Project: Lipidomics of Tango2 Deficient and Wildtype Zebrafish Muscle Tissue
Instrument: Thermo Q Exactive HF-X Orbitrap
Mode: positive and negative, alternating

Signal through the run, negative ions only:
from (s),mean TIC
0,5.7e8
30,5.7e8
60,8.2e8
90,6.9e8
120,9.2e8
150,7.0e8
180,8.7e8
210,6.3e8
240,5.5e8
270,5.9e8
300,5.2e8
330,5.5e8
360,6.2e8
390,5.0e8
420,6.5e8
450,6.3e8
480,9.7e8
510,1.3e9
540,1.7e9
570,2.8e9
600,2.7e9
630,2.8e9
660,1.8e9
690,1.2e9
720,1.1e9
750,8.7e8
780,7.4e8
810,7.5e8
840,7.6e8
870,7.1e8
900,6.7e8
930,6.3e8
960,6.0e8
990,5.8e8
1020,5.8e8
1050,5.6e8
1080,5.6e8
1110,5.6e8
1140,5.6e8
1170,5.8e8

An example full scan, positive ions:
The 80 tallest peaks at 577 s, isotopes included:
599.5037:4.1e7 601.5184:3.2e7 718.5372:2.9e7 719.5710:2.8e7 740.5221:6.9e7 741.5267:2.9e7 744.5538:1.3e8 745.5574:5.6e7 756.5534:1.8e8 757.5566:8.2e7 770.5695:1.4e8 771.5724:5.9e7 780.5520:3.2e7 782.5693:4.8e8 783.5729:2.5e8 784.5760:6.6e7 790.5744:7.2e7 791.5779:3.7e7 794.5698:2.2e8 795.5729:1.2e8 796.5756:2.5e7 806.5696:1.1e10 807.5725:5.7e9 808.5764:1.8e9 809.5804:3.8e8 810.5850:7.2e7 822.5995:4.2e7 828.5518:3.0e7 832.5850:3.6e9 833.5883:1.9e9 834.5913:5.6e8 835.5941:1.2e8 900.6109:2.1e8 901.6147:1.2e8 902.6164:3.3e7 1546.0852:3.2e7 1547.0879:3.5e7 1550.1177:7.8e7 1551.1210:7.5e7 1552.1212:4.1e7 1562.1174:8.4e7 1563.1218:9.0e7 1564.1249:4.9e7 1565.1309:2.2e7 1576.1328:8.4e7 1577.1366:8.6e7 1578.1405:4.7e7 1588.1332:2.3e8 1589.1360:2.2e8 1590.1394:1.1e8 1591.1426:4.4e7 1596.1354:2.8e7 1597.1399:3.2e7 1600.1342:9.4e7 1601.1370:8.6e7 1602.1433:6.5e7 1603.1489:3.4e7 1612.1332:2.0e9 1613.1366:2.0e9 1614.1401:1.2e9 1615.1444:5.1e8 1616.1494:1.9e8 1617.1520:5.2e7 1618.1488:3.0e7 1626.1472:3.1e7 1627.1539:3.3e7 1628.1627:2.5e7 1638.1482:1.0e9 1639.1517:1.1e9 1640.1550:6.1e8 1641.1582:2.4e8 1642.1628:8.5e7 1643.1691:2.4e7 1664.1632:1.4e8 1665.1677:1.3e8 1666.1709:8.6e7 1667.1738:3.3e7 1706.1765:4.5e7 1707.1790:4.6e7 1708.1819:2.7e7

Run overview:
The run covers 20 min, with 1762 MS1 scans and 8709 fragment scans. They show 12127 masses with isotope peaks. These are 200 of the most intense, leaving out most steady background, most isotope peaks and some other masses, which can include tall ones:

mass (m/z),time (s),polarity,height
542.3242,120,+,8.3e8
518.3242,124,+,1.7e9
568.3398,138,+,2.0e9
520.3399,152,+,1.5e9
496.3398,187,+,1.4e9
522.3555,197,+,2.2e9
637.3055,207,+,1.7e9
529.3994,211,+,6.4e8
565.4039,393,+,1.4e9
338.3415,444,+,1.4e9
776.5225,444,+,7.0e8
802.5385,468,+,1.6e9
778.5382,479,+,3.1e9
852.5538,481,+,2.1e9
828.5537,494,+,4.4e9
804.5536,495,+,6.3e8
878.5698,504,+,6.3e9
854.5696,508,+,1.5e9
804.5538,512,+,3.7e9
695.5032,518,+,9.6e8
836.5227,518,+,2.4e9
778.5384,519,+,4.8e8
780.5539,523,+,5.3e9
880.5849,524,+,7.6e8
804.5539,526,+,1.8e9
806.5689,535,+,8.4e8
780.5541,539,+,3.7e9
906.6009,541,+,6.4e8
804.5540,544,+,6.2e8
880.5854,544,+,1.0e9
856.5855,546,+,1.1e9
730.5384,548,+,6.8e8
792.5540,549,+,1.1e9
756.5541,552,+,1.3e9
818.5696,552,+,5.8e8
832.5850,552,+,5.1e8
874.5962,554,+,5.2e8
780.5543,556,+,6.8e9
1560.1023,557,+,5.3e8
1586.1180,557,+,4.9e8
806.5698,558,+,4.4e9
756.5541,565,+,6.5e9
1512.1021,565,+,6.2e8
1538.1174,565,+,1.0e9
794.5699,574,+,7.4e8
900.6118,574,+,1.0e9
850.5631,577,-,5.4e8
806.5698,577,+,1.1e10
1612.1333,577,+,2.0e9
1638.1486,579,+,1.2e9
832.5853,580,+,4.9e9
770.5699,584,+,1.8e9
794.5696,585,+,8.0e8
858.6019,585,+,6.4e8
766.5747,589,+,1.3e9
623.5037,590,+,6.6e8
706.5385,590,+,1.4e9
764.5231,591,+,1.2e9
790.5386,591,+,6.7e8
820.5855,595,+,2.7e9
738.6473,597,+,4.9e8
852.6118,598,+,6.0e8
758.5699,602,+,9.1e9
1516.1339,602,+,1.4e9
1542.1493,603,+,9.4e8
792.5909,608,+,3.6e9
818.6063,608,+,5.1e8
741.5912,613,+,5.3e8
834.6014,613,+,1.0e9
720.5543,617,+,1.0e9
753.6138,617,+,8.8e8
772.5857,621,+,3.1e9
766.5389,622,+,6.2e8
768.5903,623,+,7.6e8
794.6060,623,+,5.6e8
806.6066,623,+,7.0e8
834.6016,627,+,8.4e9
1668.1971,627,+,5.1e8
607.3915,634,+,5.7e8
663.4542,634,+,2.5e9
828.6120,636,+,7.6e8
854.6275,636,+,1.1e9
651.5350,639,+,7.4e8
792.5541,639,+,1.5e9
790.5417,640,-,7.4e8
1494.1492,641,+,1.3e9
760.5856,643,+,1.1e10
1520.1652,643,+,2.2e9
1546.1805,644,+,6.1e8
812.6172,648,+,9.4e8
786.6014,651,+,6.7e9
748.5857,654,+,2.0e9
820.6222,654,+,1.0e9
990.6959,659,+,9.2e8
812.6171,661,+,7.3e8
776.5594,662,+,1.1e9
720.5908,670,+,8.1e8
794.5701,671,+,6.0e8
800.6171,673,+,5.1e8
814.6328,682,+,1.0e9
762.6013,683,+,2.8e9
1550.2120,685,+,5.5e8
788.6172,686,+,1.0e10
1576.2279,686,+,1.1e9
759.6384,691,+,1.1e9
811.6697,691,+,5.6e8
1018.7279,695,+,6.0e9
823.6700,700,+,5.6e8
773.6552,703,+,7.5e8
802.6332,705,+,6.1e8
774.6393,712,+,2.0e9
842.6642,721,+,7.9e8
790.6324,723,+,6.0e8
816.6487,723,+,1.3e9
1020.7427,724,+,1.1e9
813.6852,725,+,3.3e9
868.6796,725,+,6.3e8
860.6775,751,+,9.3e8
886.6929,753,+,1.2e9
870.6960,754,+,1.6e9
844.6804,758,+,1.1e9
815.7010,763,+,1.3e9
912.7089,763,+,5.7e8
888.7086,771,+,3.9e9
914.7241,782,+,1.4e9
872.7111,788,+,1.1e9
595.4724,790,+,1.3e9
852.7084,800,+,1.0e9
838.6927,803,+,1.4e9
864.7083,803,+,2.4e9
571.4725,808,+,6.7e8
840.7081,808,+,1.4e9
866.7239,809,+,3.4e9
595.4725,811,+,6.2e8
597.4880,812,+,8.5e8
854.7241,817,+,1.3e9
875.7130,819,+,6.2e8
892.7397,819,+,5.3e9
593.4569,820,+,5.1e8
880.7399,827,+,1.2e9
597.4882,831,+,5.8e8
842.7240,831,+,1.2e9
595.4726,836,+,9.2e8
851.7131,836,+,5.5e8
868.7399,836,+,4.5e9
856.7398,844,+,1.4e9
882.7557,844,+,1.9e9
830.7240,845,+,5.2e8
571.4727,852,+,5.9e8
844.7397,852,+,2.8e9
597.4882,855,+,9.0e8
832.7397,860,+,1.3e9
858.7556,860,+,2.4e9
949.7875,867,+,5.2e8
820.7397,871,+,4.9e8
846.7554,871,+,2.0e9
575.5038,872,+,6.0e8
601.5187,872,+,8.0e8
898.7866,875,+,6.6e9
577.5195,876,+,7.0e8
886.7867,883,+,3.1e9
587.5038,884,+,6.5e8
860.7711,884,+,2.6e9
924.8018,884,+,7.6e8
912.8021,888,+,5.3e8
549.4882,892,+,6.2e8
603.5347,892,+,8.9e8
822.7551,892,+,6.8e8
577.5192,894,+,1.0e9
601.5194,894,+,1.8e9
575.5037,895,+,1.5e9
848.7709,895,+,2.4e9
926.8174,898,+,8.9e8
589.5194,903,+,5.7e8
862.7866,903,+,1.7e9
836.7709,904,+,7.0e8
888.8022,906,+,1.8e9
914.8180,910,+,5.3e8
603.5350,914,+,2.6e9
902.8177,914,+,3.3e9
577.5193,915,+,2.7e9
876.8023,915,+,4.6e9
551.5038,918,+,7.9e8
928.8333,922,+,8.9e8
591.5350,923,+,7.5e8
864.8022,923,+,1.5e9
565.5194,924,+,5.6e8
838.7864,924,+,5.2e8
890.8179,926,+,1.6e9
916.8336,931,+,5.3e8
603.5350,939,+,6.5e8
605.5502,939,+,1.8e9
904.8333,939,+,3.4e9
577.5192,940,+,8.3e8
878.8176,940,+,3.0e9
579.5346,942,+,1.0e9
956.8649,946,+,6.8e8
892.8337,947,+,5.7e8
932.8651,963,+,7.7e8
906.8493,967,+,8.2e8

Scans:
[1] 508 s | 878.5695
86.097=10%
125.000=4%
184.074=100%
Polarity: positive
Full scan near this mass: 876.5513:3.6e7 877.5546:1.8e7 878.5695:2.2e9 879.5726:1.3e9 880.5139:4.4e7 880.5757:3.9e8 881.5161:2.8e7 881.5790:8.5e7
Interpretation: Probably PC 44:12, C52H80NO8P, as [M+H]+. Confidence 0.86.
Annotated peaks: 184.074: C5H15NO4P+; 86.097: C5H12N+

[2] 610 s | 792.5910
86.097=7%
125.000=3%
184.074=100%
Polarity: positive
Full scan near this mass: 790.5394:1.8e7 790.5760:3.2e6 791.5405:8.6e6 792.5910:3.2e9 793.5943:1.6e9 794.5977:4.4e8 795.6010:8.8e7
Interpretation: Level 3: PC O-38:6 | C46H82NO7P | [M+H]+.
Annotated peaks: 184.074: C5H15NO4P+; 86.097: C5H12N+

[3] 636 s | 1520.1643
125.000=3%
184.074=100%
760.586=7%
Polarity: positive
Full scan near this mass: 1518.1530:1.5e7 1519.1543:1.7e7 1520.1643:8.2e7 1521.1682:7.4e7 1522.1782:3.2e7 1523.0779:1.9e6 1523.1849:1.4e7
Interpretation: Probably PC 34:1, C42H82NO8P, as [2M+H]+. Another ion of the same compound would help confirm this. Confidence 0.87.
Annotated peaks: 184.074: C5H15NO4P+

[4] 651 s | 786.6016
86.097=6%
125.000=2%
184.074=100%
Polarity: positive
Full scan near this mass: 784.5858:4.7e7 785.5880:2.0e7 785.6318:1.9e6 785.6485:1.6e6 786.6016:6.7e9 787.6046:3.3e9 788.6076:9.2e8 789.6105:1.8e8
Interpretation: Fragments are those of a phosphatidylcholine. Mass fits PC 36:2, C44H84NO8P, as [M+H]+.
Annotated peaks: 184.074: C5H15NO4P+; 86.097: C5H12N+

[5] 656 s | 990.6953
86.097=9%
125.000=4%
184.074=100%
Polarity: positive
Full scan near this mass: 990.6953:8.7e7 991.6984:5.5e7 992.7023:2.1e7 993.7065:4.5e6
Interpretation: Probably PC 52:12, C60H96NO8P, as [M+H]+. Confidence 0.84.
Annotated peaks: 184.074: C5H15NO4P+; 86.097: C5H12N+

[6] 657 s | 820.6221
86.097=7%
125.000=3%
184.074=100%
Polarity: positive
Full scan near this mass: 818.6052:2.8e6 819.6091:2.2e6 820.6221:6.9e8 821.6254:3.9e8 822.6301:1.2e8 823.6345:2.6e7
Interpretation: [M+H]+ of PC O-40:6, C48H86NO7P (rule-based lipid annotation).
Annotated peaks: 184.074: C5H15NO4P+; 86.097: C5H12N+

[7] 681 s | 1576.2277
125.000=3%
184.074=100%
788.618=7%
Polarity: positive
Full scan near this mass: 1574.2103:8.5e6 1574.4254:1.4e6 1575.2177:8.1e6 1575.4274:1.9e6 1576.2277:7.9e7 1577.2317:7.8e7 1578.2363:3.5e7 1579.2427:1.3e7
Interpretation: [2M+H]+ of PC 36:1, C44H86NO8P. Another ion of the same compound would help confirm this. Confidence 0.92.
Annotated peaks: 184.074: C5H15NO4P+

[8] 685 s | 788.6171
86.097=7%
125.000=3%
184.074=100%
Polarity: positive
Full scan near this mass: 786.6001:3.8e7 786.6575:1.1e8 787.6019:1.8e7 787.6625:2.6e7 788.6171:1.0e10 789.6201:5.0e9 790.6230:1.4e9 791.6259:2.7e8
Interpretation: Comes out with scan 7, and together they fit one molecule, C44H86NO8P, as [2M+H]+ there and [M+H]+ here. [M+H]+ of PC 36:1, C44H86NO8P. Confidence 0.96.
Annotated peaks: 184.074: C5H15NO4P+; 86.097: C5H12N+

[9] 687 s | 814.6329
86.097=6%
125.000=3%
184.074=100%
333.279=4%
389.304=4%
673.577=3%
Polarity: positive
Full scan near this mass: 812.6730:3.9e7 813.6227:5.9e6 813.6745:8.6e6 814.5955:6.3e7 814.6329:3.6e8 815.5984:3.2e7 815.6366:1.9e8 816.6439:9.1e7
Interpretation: Lipid: PC 38:2 (C46H88NO8P, [M+H]+).
Annotated peaks: 184.074: C5H15NO4P+; 86.097: C5H12N+

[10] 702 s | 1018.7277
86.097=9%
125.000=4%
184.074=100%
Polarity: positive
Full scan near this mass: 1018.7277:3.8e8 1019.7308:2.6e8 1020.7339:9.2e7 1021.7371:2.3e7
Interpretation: A weak lead: PC 54:12, C62H100NO8P, [M+H]+. Confidence 0.56.
Annotated peaks: 184.074: C5H15NO4P+; 125.000: C2H6O4P+; 86.097: C5H12N+

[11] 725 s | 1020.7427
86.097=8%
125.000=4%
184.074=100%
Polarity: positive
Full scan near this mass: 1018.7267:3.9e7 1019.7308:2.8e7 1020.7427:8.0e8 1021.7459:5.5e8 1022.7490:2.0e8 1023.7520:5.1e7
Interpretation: [M+H]+ of PC 54:11, C62H102NO8P. Confidence 0.91.
Annotated peaks: 184.074: C5H15NO4P+; 125.000: C2H6O4P+; 86.097: C5H12N+

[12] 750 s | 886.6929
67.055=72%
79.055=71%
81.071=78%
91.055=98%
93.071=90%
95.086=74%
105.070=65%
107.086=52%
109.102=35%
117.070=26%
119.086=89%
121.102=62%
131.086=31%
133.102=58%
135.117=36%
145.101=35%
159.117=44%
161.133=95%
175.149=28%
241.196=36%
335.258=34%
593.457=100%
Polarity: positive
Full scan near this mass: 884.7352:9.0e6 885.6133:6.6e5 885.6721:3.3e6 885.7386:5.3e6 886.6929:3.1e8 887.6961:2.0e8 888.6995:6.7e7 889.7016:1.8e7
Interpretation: [M+NH4]+ of TG 54:11, C57H88O6 (rule-based lipid annotation).
Annotated peaks: 593.457: C39H61O4+; 335.258: C21H35O3+; 241.196: C18H25+; 175.149: C13H19+; 161.133: C12H17+; 159.117: C12H15+; 145.101: C11H13+; 135.117: C10H15+; 133.102: C10H13+; 131.086: C10H11+; 121.102: C9H13+; 119.086: C9H11+; 117.070: C9H9+; 109.102: C8H13+; 107.086: C8H11+; 105.070: C8H9+; 95.086: C7H11+; 93.071: C7H9+; 91.055: C7H7+; 81.071: C6H9+; 79.055: C6H7+; 67.055: C5H7+

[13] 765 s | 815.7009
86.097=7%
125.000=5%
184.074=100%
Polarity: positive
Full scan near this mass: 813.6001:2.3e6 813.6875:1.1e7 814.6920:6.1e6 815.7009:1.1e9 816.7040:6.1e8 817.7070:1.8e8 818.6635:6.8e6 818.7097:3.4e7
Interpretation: [M+H]+ of SM 42:1;O2, C47H95N2O6P (rule-based lipid annotation).
Annotated peaks: 184.074: C5H15NO4P+; 125.000: C2H6O4P+; 86.097: C5H12N+

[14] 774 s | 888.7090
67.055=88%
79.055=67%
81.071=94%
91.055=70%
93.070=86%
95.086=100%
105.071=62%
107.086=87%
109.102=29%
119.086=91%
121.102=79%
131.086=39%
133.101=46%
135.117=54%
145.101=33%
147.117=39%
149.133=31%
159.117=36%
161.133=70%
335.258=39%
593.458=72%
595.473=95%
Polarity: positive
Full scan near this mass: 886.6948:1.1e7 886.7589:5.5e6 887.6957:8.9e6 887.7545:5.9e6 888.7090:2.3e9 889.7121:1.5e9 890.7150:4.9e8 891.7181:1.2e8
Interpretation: triacylglycerol; TG 54:10; C57H90O6; [M+NH4]+.
Annotated peaks: 595.473: C39H63O4+; 593.458: C39H61O4+; 161.133: C12H17+; 159.117: C12H15+; 149.133: C11H17+; 147.117: C11H15+; 145.101: C11H13+; 135.117: C10H15+; 133.101: C10H13+; 131.086: C10H11+; 121.102: C9H13+; 119.086: C9H11+; 109.102: C8H13+; 107.086: C8H11+; 105.071: C8H9+; 95.086: C7H11+; 93.070: C7H9+; 91.055: C7H7+; 81.071: C6H9+; 79.055: C6H7+; 67.055: C5H7+

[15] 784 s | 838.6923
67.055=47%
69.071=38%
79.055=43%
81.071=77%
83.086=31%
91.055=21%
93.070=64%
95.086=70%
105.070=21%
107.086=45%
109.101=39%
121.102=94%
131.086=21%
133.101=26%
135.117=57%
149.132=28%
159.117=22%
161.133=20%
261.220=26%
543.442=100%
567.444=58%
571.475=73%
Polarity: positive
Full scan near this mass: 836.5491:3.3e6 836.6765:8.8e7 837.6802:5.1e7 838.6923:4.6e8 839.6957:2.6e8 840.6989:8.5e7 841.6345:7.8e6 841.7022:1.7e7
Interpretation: [M+NH4]+ of TG 50:7, C53H88O6 (rule-based lipid annotation).
Annotated peaks: 571.475: C37H63O4+; 567.444: C37H59O4+; 543.442: C35H59O4+; 161.133: C12H17+; 159.117: C12H15+; 149.132: C11H17+; 135.117: C10H15+; 133.101: C10H13+; 131.086: C10H11+; 121.102: C9H13+; 109.101: C8H13+; 107.086: C8H11+; 105.070: C8H9+; 95.086: C7H11+; 93.070: C7H9+; 91.055: C7H7+; 83.086: C6H11+; 81.071: C6H9+; 79.055: C6H7+; 69.071: C5H9+; 67.055: C5H7+

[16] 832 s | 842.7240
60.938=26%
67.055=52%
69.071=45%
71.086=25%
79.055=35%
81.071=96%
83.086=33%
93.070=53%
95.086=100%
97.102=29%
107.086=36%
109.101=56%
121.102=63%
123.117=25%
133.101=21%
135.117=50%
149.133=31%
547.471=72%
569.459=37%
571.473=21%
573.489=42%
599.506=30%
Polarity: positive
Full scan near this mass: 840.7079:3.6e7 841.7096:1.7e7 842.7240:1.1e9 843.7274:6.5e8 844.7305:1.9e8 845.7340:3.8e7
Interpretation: Lipid: TG 50:5 (C53H92O6, [M+NH4]+). Sum composition; the individual chains are not resolved.
Annotated peaks: 599.506: C39H67O4+; 573.489: C37H65O4+; 571.473: C37H63O4+; 569.459: C37H61O4+; 149.133: C11H17+; 135.117: C10H15+; 133.101: C10H13+; 123.117: C9H15+; 121.102: C9H13+; 109.101: C8H13+; 107.086: C8H11+; 97.102: C7H13+; 95.086: C7H11+; 93.070: C7H9+; 83.086: C6H11+; 81.071: C6H9+; 79.055: C6H7+; 71.086: C5H11+; 69.071: C5H9+; 67.055: C5H7+

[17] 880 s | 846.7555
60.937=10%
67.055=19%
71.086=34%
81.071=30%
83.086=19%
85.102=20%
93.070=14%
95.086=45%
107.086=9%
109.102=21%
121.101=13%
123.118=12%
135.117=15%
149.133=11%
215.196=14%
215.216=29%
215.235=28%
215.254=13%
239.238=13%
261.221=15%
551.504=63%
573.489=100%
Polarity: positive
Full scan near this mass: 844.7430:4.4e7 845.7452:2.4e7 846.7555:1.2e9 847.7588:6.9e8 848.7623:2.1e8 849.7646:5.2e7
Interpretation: Level 3: TG 50:3 | C53H96O6 | [M+NH4]+.
Annotated peaks: 573.489: C37H65O4+; 551.504: C35H67O4+; 239.238: C16H31O+; 149.133: C11H17+; 135.117: C10H15+; 123.118: C9H15+; 121.101: C9H13+; 109.102: C8H13+; 107.086: C8H11+; 95.086: C7H11+; 93.070: C7H9+; 85.102: C6H13+; 83.086: C6H11+; 81.071: C6H9+; 71.086: C5H11+; 67.055: C5H7+

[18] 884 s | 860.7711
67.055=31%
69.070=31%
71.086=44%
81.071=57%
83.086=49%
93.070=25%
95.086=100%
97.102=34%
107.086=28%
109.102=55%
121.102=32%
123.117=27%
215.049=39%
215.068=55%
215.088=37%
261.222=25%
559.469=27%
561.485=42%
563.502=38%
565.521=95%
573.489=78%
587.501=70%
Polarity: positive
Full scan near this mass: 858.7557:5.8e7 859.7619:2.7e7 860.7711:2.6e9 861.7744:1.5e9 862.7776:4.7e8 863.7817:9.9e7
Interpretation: Level 3: TG 51:3 | C54H98O6 | [M+NH4]+.
Annotated peaks: 573.489: C37H65O4+; 565.521: C36H69O4+; 261.222: C18H29O+; 123.117: C9H15+; 121.102: C9H13+; 109.102: C8H13+; 107.086: C8H11+; 97.102: C7H13+; 95.086: C7H11+; 93.070: C7H9+; 83.086: C6H11+; 81.071: C6H9+; 71.086: C5H11+; 69.070: C5H9+; 67.055: C5H7+

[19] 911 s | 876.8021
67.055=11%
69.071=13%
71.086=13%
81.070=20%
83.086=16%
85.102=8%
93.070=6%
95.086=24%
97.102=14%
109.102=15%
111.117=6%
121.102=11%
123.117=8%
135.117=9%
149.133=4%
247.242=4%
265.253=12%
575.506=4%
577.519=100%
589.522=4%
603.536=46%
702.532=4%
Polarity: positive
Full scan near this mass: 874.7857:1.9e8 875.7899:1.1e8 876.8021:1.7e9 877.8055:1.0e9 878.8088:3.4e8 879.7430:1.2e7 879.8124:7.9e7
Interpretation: triacylglycerol; TG 52:2; C55H102O6; [M+NH4]+.
Annotated peaks: 603.536: C39H71O4+; 577.519: C37H69O4+; 575.506: C37H67O4+; 265.253: C18H33O+; 135.117: C10H15+; 123.117: C9H15+; 121.102: C9H13+; 111.117: C8H15+; 109.102: C8H13+; 97.102: C7H13+; 95.086: C7H11+; 93.070: C7H9+; 85.102: C6H13+; 83.086: C6H11+; 81.070: C6H9+; 71.086: C5H11+; 69.071: C5H9+; 67.055: C5H7+

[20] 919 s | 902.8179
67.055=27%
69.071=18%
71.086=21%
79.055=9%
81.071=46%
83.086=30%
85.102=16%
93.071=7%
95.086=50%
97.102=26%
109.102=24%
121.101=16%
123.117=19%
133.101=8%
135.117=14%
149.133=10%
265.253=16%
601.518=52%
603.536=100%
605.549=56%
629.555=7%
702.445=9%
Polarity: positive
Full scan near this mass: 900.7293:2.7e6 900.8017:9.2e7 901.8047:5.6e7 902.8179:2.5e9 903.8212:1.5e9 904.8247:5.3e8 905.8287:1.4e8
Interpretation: [M+NH4]+ of TG 54:3, C57H104O6 (rule-based lipid annotation). Only the total of carbons and double bonds is known.
Annotated peaks: 629.555: C41H73O4+; 603.536: C39H71O4+; 265.253: C18H33O+; 149.133: C11H17+; 135.117: C10H15+; 133.101: C10H13+; 123.117: C9H15+; 121.101: C9H13+; 109.102: C8H13+; 97.102: C7H13+; 95.086: C7H11+; 93.071: C7H9+; 85.102: C6H13+; 83.086: C6H11+; 81.071: C6H9+; 79.055: C6H7+; 71.086: C5H11+; 69.071: C5H9+; 67.055: C5H7+

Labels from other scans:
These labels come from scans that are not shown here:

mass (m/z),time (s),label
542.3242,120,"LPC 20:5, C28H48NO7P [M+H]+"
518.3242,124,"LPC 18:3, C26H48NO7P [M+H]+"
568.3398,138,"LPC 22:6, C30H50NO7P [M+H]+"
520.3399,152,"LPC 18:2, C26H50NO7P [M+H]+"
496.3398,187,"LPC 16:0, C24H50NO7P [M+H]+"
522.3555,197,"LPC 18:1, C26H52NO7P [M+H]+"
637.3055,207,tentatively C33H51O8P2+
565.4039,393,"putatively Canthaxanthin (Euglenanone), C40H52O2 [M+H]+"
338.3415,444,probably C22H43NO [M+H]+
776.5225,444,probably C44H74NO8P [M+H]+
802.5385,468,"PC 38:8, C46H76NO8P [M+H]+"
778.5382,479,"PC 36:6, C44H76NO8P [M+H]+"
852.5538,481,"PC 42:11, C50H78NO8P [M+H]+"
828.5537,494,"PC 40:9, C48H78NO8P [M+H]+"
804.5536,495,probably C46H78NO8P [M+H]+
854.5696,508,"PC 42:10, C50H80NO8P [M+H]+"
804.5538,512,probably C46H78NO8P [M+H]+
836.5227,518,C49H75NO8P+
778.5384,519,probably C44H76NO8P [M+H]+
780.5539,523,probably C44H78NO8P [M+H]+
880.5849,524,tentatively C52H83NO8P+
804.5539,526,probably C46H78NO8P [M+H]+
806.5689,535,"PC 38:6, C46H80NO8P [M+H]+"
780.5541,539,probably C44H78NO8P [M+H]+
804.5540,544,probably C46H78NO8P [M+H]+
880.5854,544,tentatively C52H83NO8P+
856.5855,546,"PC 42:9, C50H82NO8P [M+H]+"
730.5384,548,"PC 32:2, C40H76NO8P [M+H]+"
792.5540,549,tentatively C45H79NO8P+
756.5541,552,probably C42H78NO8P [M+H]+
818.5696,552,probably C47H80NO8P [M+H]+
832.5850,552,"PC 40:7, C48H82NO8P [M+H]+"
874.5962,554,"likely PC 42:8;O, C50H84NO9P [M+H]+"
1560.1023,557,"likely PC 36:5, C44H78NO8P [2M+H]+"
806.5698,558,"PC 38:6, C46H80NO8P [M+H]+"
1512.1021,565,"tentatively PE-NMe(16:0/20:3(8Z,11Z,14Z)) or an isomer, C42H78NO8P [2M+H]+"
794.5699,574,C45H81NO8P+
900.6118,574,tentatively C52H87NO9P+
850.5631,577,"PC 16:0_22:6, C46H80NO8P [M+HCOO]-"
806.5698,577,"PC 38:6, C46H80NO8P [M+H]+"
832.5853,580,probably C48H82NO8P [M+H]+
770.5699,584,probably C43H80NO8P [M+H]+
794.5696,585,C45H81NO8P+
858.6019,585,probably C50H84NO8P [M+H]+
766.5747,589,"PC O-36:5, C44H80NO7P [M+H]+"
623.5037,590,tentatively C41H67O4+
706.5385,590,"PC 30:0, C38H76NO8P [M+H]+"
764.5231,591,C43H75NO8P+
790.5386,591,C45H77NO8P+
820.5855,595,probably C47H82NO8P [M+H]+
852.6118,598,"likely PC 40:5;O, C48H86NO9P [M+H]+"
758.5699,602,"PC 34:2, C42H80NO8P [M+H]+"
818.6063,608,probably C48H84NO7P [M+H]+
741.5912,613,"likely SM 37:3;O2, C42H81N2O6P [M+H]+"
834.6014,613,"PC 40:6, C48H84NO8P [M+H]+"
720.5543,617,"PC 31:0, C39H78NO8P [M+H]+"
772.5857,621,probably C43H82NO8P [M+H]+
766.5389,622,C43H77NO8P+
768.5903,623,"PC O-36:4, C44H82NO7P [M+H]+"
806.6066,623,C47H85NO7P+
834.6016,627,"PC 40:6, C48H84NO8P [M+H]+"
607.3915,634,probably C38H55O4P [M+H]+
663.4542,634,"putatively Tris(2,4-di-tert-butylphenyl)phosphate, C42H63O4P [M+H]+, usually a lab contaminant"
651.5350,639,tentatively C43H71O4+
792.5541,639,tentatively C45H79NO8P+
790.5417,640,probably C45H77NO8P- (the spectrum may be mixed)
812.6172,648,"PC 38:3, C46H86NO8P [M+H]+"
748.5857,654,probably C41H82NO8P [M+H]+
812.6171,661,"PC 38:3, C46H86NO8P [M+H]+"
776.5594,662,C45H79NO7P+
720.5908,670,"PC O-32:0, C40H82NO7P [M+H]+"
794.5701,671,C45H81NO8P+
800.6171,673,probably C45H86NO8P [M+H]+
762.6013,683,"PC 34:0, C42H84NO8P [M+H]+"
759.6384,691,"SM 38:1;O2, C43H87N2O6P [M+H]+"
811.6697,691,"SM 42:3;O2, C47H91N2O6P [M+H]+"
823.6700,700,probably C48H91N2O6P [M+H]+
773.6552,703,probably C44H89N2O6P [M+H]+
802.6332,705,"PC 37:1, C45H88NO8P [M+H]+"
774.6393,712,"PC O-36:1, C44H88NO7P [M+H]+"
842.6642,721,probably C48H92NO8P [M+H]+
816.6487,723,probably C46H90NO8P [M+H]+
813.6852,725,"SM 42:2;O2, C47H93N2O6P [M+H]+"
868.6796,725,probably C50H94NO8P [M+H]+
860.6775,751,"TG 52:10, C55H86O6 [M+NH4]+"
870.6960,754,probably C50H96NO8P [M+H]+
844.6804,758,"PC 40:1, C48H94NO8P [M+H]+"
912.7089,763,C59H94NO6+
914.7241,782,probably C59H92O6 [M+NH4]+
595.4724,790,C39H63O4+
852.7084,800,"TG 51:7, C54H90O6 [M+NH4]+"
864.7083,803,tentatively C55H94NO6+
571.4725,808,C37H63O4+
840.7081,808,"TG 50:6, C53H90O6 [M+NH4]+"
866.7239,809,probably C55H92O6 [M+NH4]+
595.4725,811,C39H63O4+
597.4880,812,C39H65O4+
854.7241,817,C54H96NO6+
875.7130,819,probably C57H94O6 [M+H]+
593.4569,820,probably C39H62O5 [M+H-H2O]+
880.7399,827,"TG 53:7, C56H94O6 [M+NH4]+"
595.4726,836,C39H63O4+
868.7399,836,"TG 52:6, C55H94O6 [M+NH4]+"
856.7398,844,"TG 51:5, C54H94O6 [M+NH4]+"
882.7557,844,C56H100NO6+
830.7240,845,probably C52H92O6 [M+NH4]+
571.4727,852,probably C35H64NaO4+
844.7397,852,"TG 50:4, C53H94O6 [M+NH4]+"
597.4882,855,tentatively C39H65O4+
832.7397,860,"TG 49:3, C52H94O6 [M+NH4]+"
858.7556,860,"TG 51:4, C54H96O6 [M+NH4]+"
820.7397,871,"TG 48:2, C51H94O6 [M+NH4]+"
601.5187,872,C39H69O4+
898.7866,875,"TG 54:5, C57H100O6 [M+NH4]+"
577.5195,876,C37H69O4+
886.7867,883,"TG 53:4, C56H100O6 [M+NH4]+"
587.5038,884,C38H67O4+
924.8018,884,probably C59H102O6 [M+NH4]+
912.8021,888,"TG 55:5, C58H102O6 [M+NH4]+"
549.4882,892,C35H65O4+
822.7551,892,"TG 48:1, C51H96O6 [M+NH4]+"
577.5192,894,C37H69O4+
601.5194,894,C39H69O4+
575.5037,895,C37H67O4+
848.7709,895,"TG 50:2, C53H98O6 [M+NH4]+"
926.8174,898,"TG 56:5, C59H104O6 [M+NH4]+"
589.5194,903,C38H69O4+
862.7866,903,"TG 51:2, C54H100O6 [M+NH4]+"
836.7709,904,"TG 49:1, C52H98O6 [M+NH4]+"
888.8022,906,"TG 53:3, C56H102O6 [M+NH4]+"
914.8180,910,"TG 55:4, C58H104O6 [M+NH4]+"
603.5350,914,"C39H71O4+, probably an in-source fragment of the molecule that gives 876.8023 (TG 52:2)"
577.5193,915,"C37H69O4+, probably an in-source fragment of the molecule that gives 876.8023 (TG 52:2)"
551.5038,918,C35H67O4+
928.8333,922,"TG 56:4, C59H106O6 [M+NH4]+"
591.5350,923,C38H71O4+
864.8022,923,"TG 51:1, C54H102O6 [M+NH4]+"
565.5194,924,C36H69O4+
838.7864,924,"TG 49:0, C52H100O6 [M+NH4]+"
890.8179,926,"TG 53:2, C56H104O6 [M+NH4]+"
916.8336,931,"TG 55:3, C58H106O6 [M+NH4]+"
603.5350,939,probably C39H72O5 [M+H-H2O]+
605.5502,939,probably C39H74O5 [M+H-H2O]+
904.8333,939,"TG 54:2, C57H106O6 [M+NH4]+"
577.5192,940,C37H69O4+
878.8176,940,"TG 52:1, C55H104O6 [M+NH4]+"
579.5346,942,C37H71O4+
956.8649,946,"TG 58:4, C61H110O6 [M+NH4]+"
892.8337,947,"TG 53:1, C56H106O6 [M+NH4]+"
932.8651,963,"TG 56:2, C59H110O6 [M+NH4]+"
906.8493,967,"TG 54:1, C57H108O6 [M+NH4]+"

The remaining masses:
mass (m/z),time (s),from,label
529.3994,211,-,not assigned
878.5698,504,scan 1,"likely PC 44:12, C52H80NO8P [M+H]+"
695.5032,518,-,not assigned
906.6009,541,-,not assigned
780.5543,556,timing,probably [M+H]+ of the molecule that gives 1560.1023 (likely PC 36:5)
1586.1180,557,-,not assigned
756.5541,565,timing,"probably [M+H]+ of the molecule that gives 1512.1021 (tentatively PE-NMe(16:0/20:3(8Z,11Z,14Z)) or an isomer)"
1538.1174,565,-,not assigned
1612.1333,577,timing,probably [2M+H]+ of the molecule that gives 806.5698 (PC 38:6)
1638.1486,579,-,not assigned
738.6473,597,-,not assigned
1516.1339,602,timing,probably [2M+H]+ of the molecule that gives 758.5699 (PC 34:2)
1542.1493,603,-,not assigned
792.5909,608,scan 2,"PC O-38:6, C46H82NO7P [M+H]+"
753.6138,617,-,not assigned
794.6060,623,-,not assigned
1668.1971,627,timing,probably [2M+H]+ of the molecule that gives 834.6016 (PC 40:6)
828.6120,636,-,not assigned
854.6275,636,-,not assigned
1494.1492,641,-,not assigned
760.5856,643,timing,probably [M+H]+ of the molecule that gives 1520.1652 (likely PC 34:1)
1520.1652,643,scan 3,"likely PC 34:1, C42H82NO8P [2M+H]+"
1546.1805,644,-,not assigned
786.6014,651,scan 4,"PC 36:2, C44H84NO8P [M+H]+"
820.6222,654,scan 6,"PC O-40:6, C48H86NO7P [M+H]+"
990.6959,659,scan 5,"likely PC 52:12, C60H96NO8P [M+H]+"
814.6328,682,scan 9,"PC 38:2, C46H88NO8P [M+H]+"
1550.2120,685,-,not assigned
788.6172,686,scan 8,"PC 36:1, C44H86NO8P [M+H]+"
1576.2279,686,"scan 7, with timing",probably [2M+H]+ of the molecule that gives 788.6172 (PC 36:1)
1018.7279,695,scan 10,"tentatively PC 54:12, C62H100NO8P [M+H]+"
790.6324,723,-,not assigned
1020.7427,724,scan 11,"PC 54:11, C62H102NO8P [M+H]+"
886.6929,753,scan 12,"TG 54:11, C57H88O6 [M+NH4]+"
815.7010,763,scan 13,"SM 42:1;O2, C47H95N2O6P [M+H]+"
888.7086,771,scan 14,"TG 54:10, C57H90O6 [M+NH4]+"
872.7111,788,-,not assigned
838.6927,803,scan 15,"TG 50:7, C53H88O6 [M+NH4]+"
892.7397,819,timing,probably [M+NH4]+ of the molecule that gives 875.7130 (C57H94O6)
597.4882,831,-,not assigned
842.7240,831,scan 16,"TG 50:5, C53H92O6 [M+NH4]+"
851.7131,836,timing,probably [M+H]+ of the molecule that gives 868.7399 (TG 52:6)
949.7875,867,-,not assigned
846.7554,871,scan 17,"TG 50:3, C53H96O6 [M+NH4]+"
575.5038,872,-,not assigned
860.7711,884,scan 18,"TG 51:3, C54H98O6 [M+NH4]+"
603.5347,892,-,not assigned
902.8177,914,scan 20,"TG 54:3, C57H104O6 [M+NH4]+"
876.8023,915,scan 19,"TG 52:2, C55H102O6 [M+NH4]+"

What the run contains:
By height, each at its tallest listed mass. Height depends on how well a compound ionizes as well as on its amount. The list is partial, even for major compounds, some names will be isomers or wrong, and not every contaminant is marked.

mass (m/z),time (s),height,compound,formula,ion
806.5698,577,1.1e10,PC 38:6,C46H80NO8P,[M+H]+
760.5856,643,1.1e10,likely PC 34:1,C42H82NO8P,probably [M+H]+
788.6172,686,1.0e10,PC 36:1,C44H86NO8P,[M+H]+
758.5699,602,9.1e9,PC 34:2,C42H80NO8P,[M+H]+
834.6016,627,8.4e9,PC 40:6,C48H84NO8P,[M+H]+
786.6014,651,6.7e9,PC 36:2,C44H84NO8P,[M+H]+
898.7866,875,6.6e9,TG 54:5,C57H100O6,[M+NH4]+
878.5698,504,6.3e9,likely PC 44:12,C52H80NO8P,[M+H]+
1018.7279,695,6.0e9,tentatively PC 54:12,C62H100NO8P,[M+H]+
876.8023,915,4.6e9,TG 52:2,C55H102O6,[M+NH4]+
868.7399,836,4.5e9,TG 52:6,C55H94O6,[M+NH4]+
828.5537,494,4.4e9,PC 40:9,C48H78NO8P,[M+H]+
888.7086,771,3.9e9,TG 54:10,C57H90O6,[M+NH4]+
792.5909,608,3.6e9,PC O-38:6,C46H82NO7P,[M+H]+
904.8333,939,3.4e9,TG 54:2,C57H106O6,[M+NH4]+
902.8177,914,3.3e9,TG 54:3,C57H104O6,[M+NH4]+
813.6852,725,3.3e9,SM 42:2;O2,C47H93N2O6P,[M+H]+
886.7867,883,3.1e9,TG 53:4,C56H100O6,[M+NH4]+
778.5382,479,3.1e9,PC 36:6,C44H76NO8P,[M+H]+
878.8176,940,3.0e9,TG 52:1,C55H104O6,[M+NH4]+
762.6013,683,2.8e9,PC 34:0,C42H84NO8P,[M+H]+
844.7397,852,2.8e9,TG 50:4,C53H94O6,[M+NH4]+
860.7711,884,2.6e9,TG 51:3,C54H98O6,[M+NH4]+
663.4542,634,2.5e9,"putatively Tris(2,4-di-tert-butylphenyl)phosphate, usually a lab contaminant",C42H63O4P,[M+H]+
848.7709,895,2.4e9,TG 50:2,C53H98O6,[M+NH4]+
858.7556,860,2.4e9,TG 51:4,C54H96O6,[M+NH4]+
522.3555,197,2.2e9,LPC 18:1,C26H52NO7P,[M+H]+
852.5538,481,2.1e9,PC 42:11,C50H78NO8P,[M+H]+
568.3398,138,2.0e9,LPC 22:6,C30H50NO7P,[M+H]+
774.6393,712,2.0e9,PC O-36:1,C44H88NO7P,[M+H]+
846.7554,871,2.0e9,TG 50:3,C53H96O6,[M+NH4]+
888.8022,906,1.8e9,TG 53:3,C56H102O6,[M+NH4]+
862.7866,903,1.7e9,TG 51:2,C54H100O6,[M+NH4]+
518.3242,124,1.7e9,LPC 18:3,C26H48NO7P,[M+H]+
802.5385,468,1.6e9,PC 38:8,C46H76NO8P,[M+H]+
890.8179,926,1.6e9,TG 53:2,C56H104O6,[M+NH4]+
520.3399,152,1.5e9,LPC 18:2,C26H50NO7P,[M+H]+
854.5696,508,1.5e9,PC 42:10,C50H80NO8P,[M+H]+
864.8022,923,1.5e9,TG 51:1,C54H102O6,[M+NH4]+
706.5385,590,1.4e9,PC 30:0,C38H76NO8P,[M+H]+
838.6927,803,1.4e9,TG 50:7,C53H88O6,[M+NH4]+
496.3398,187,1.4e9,LPC 16:0,C24H50NO7P,[M+H]+
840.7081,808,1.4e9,TG 50:6,C53H90O6,[M+NH4]+
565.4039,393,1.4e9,putatively Canthaxanthin (Euglenanone),C40H52O2,[M+H]+
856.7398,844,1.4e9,TG 51:5,C54H94O6,[M+NH4]+
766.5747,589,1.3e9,PC O-36:5,C44H80NO7P,[M+H]+
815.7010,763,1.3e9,SM 42:1;O2,C47H95N2O6P,[M+H]+
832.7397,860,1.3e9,TG 49:3,C52H94O6,[M+NH4]+
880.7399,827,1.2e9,TG 53:7,C56H94O6,[M+NH4]+
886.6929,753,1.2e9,TG 54:11,C57H88O6,[M+NH4]+
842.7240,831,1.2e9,TG 50:5,C53H92O6,[M+NH4]+
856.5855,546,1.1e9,PC 42:9,C50H82NO8P,[M+H]+
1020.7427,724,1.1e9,PC 54:11,C62H102NO8P,[M+H]+
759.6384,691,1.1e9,SM 38:1;O2,C43H87N2O6P,[M+H]+
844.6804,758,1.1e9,PC 40:1,C48H94NO8P,[M+H]+
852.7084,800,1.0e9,TG 51:7,C54H90O6,[M+NH4]+
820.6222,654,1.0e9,PC O-40:6,C48H86NO7P,[M+H]+
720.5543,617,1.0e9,PC 31:0,C39H78NO8P,[M+H]+
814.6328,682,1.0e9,PC 38:2,C46H88NO8P,[M+H]+
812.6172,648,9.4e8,PC 38:3,C46H86NO8P,[M+H]+
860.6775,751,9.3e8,TG 52:10,C55H86O6,[M+NH4]+
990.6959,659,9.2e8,likely PC 52:12,C60H96NO8P,[M+H]+
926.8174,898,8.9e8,TG 56:5,C59H104O6,[M+NH4]+
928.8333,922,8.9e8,TG 56:4,C59H106O6,[M+NH4]+
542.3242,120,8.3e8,LPC 20:5,C28H48NO7P,[M+H]+
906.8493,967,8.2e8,TG 54:1,C57H108O6,[M+NH4]+
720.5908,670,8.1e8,PC O-32:0,C40H82NO7P,[M+H]+
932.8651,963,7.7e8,TG 56:2,C59H110O6,[M+NH4]+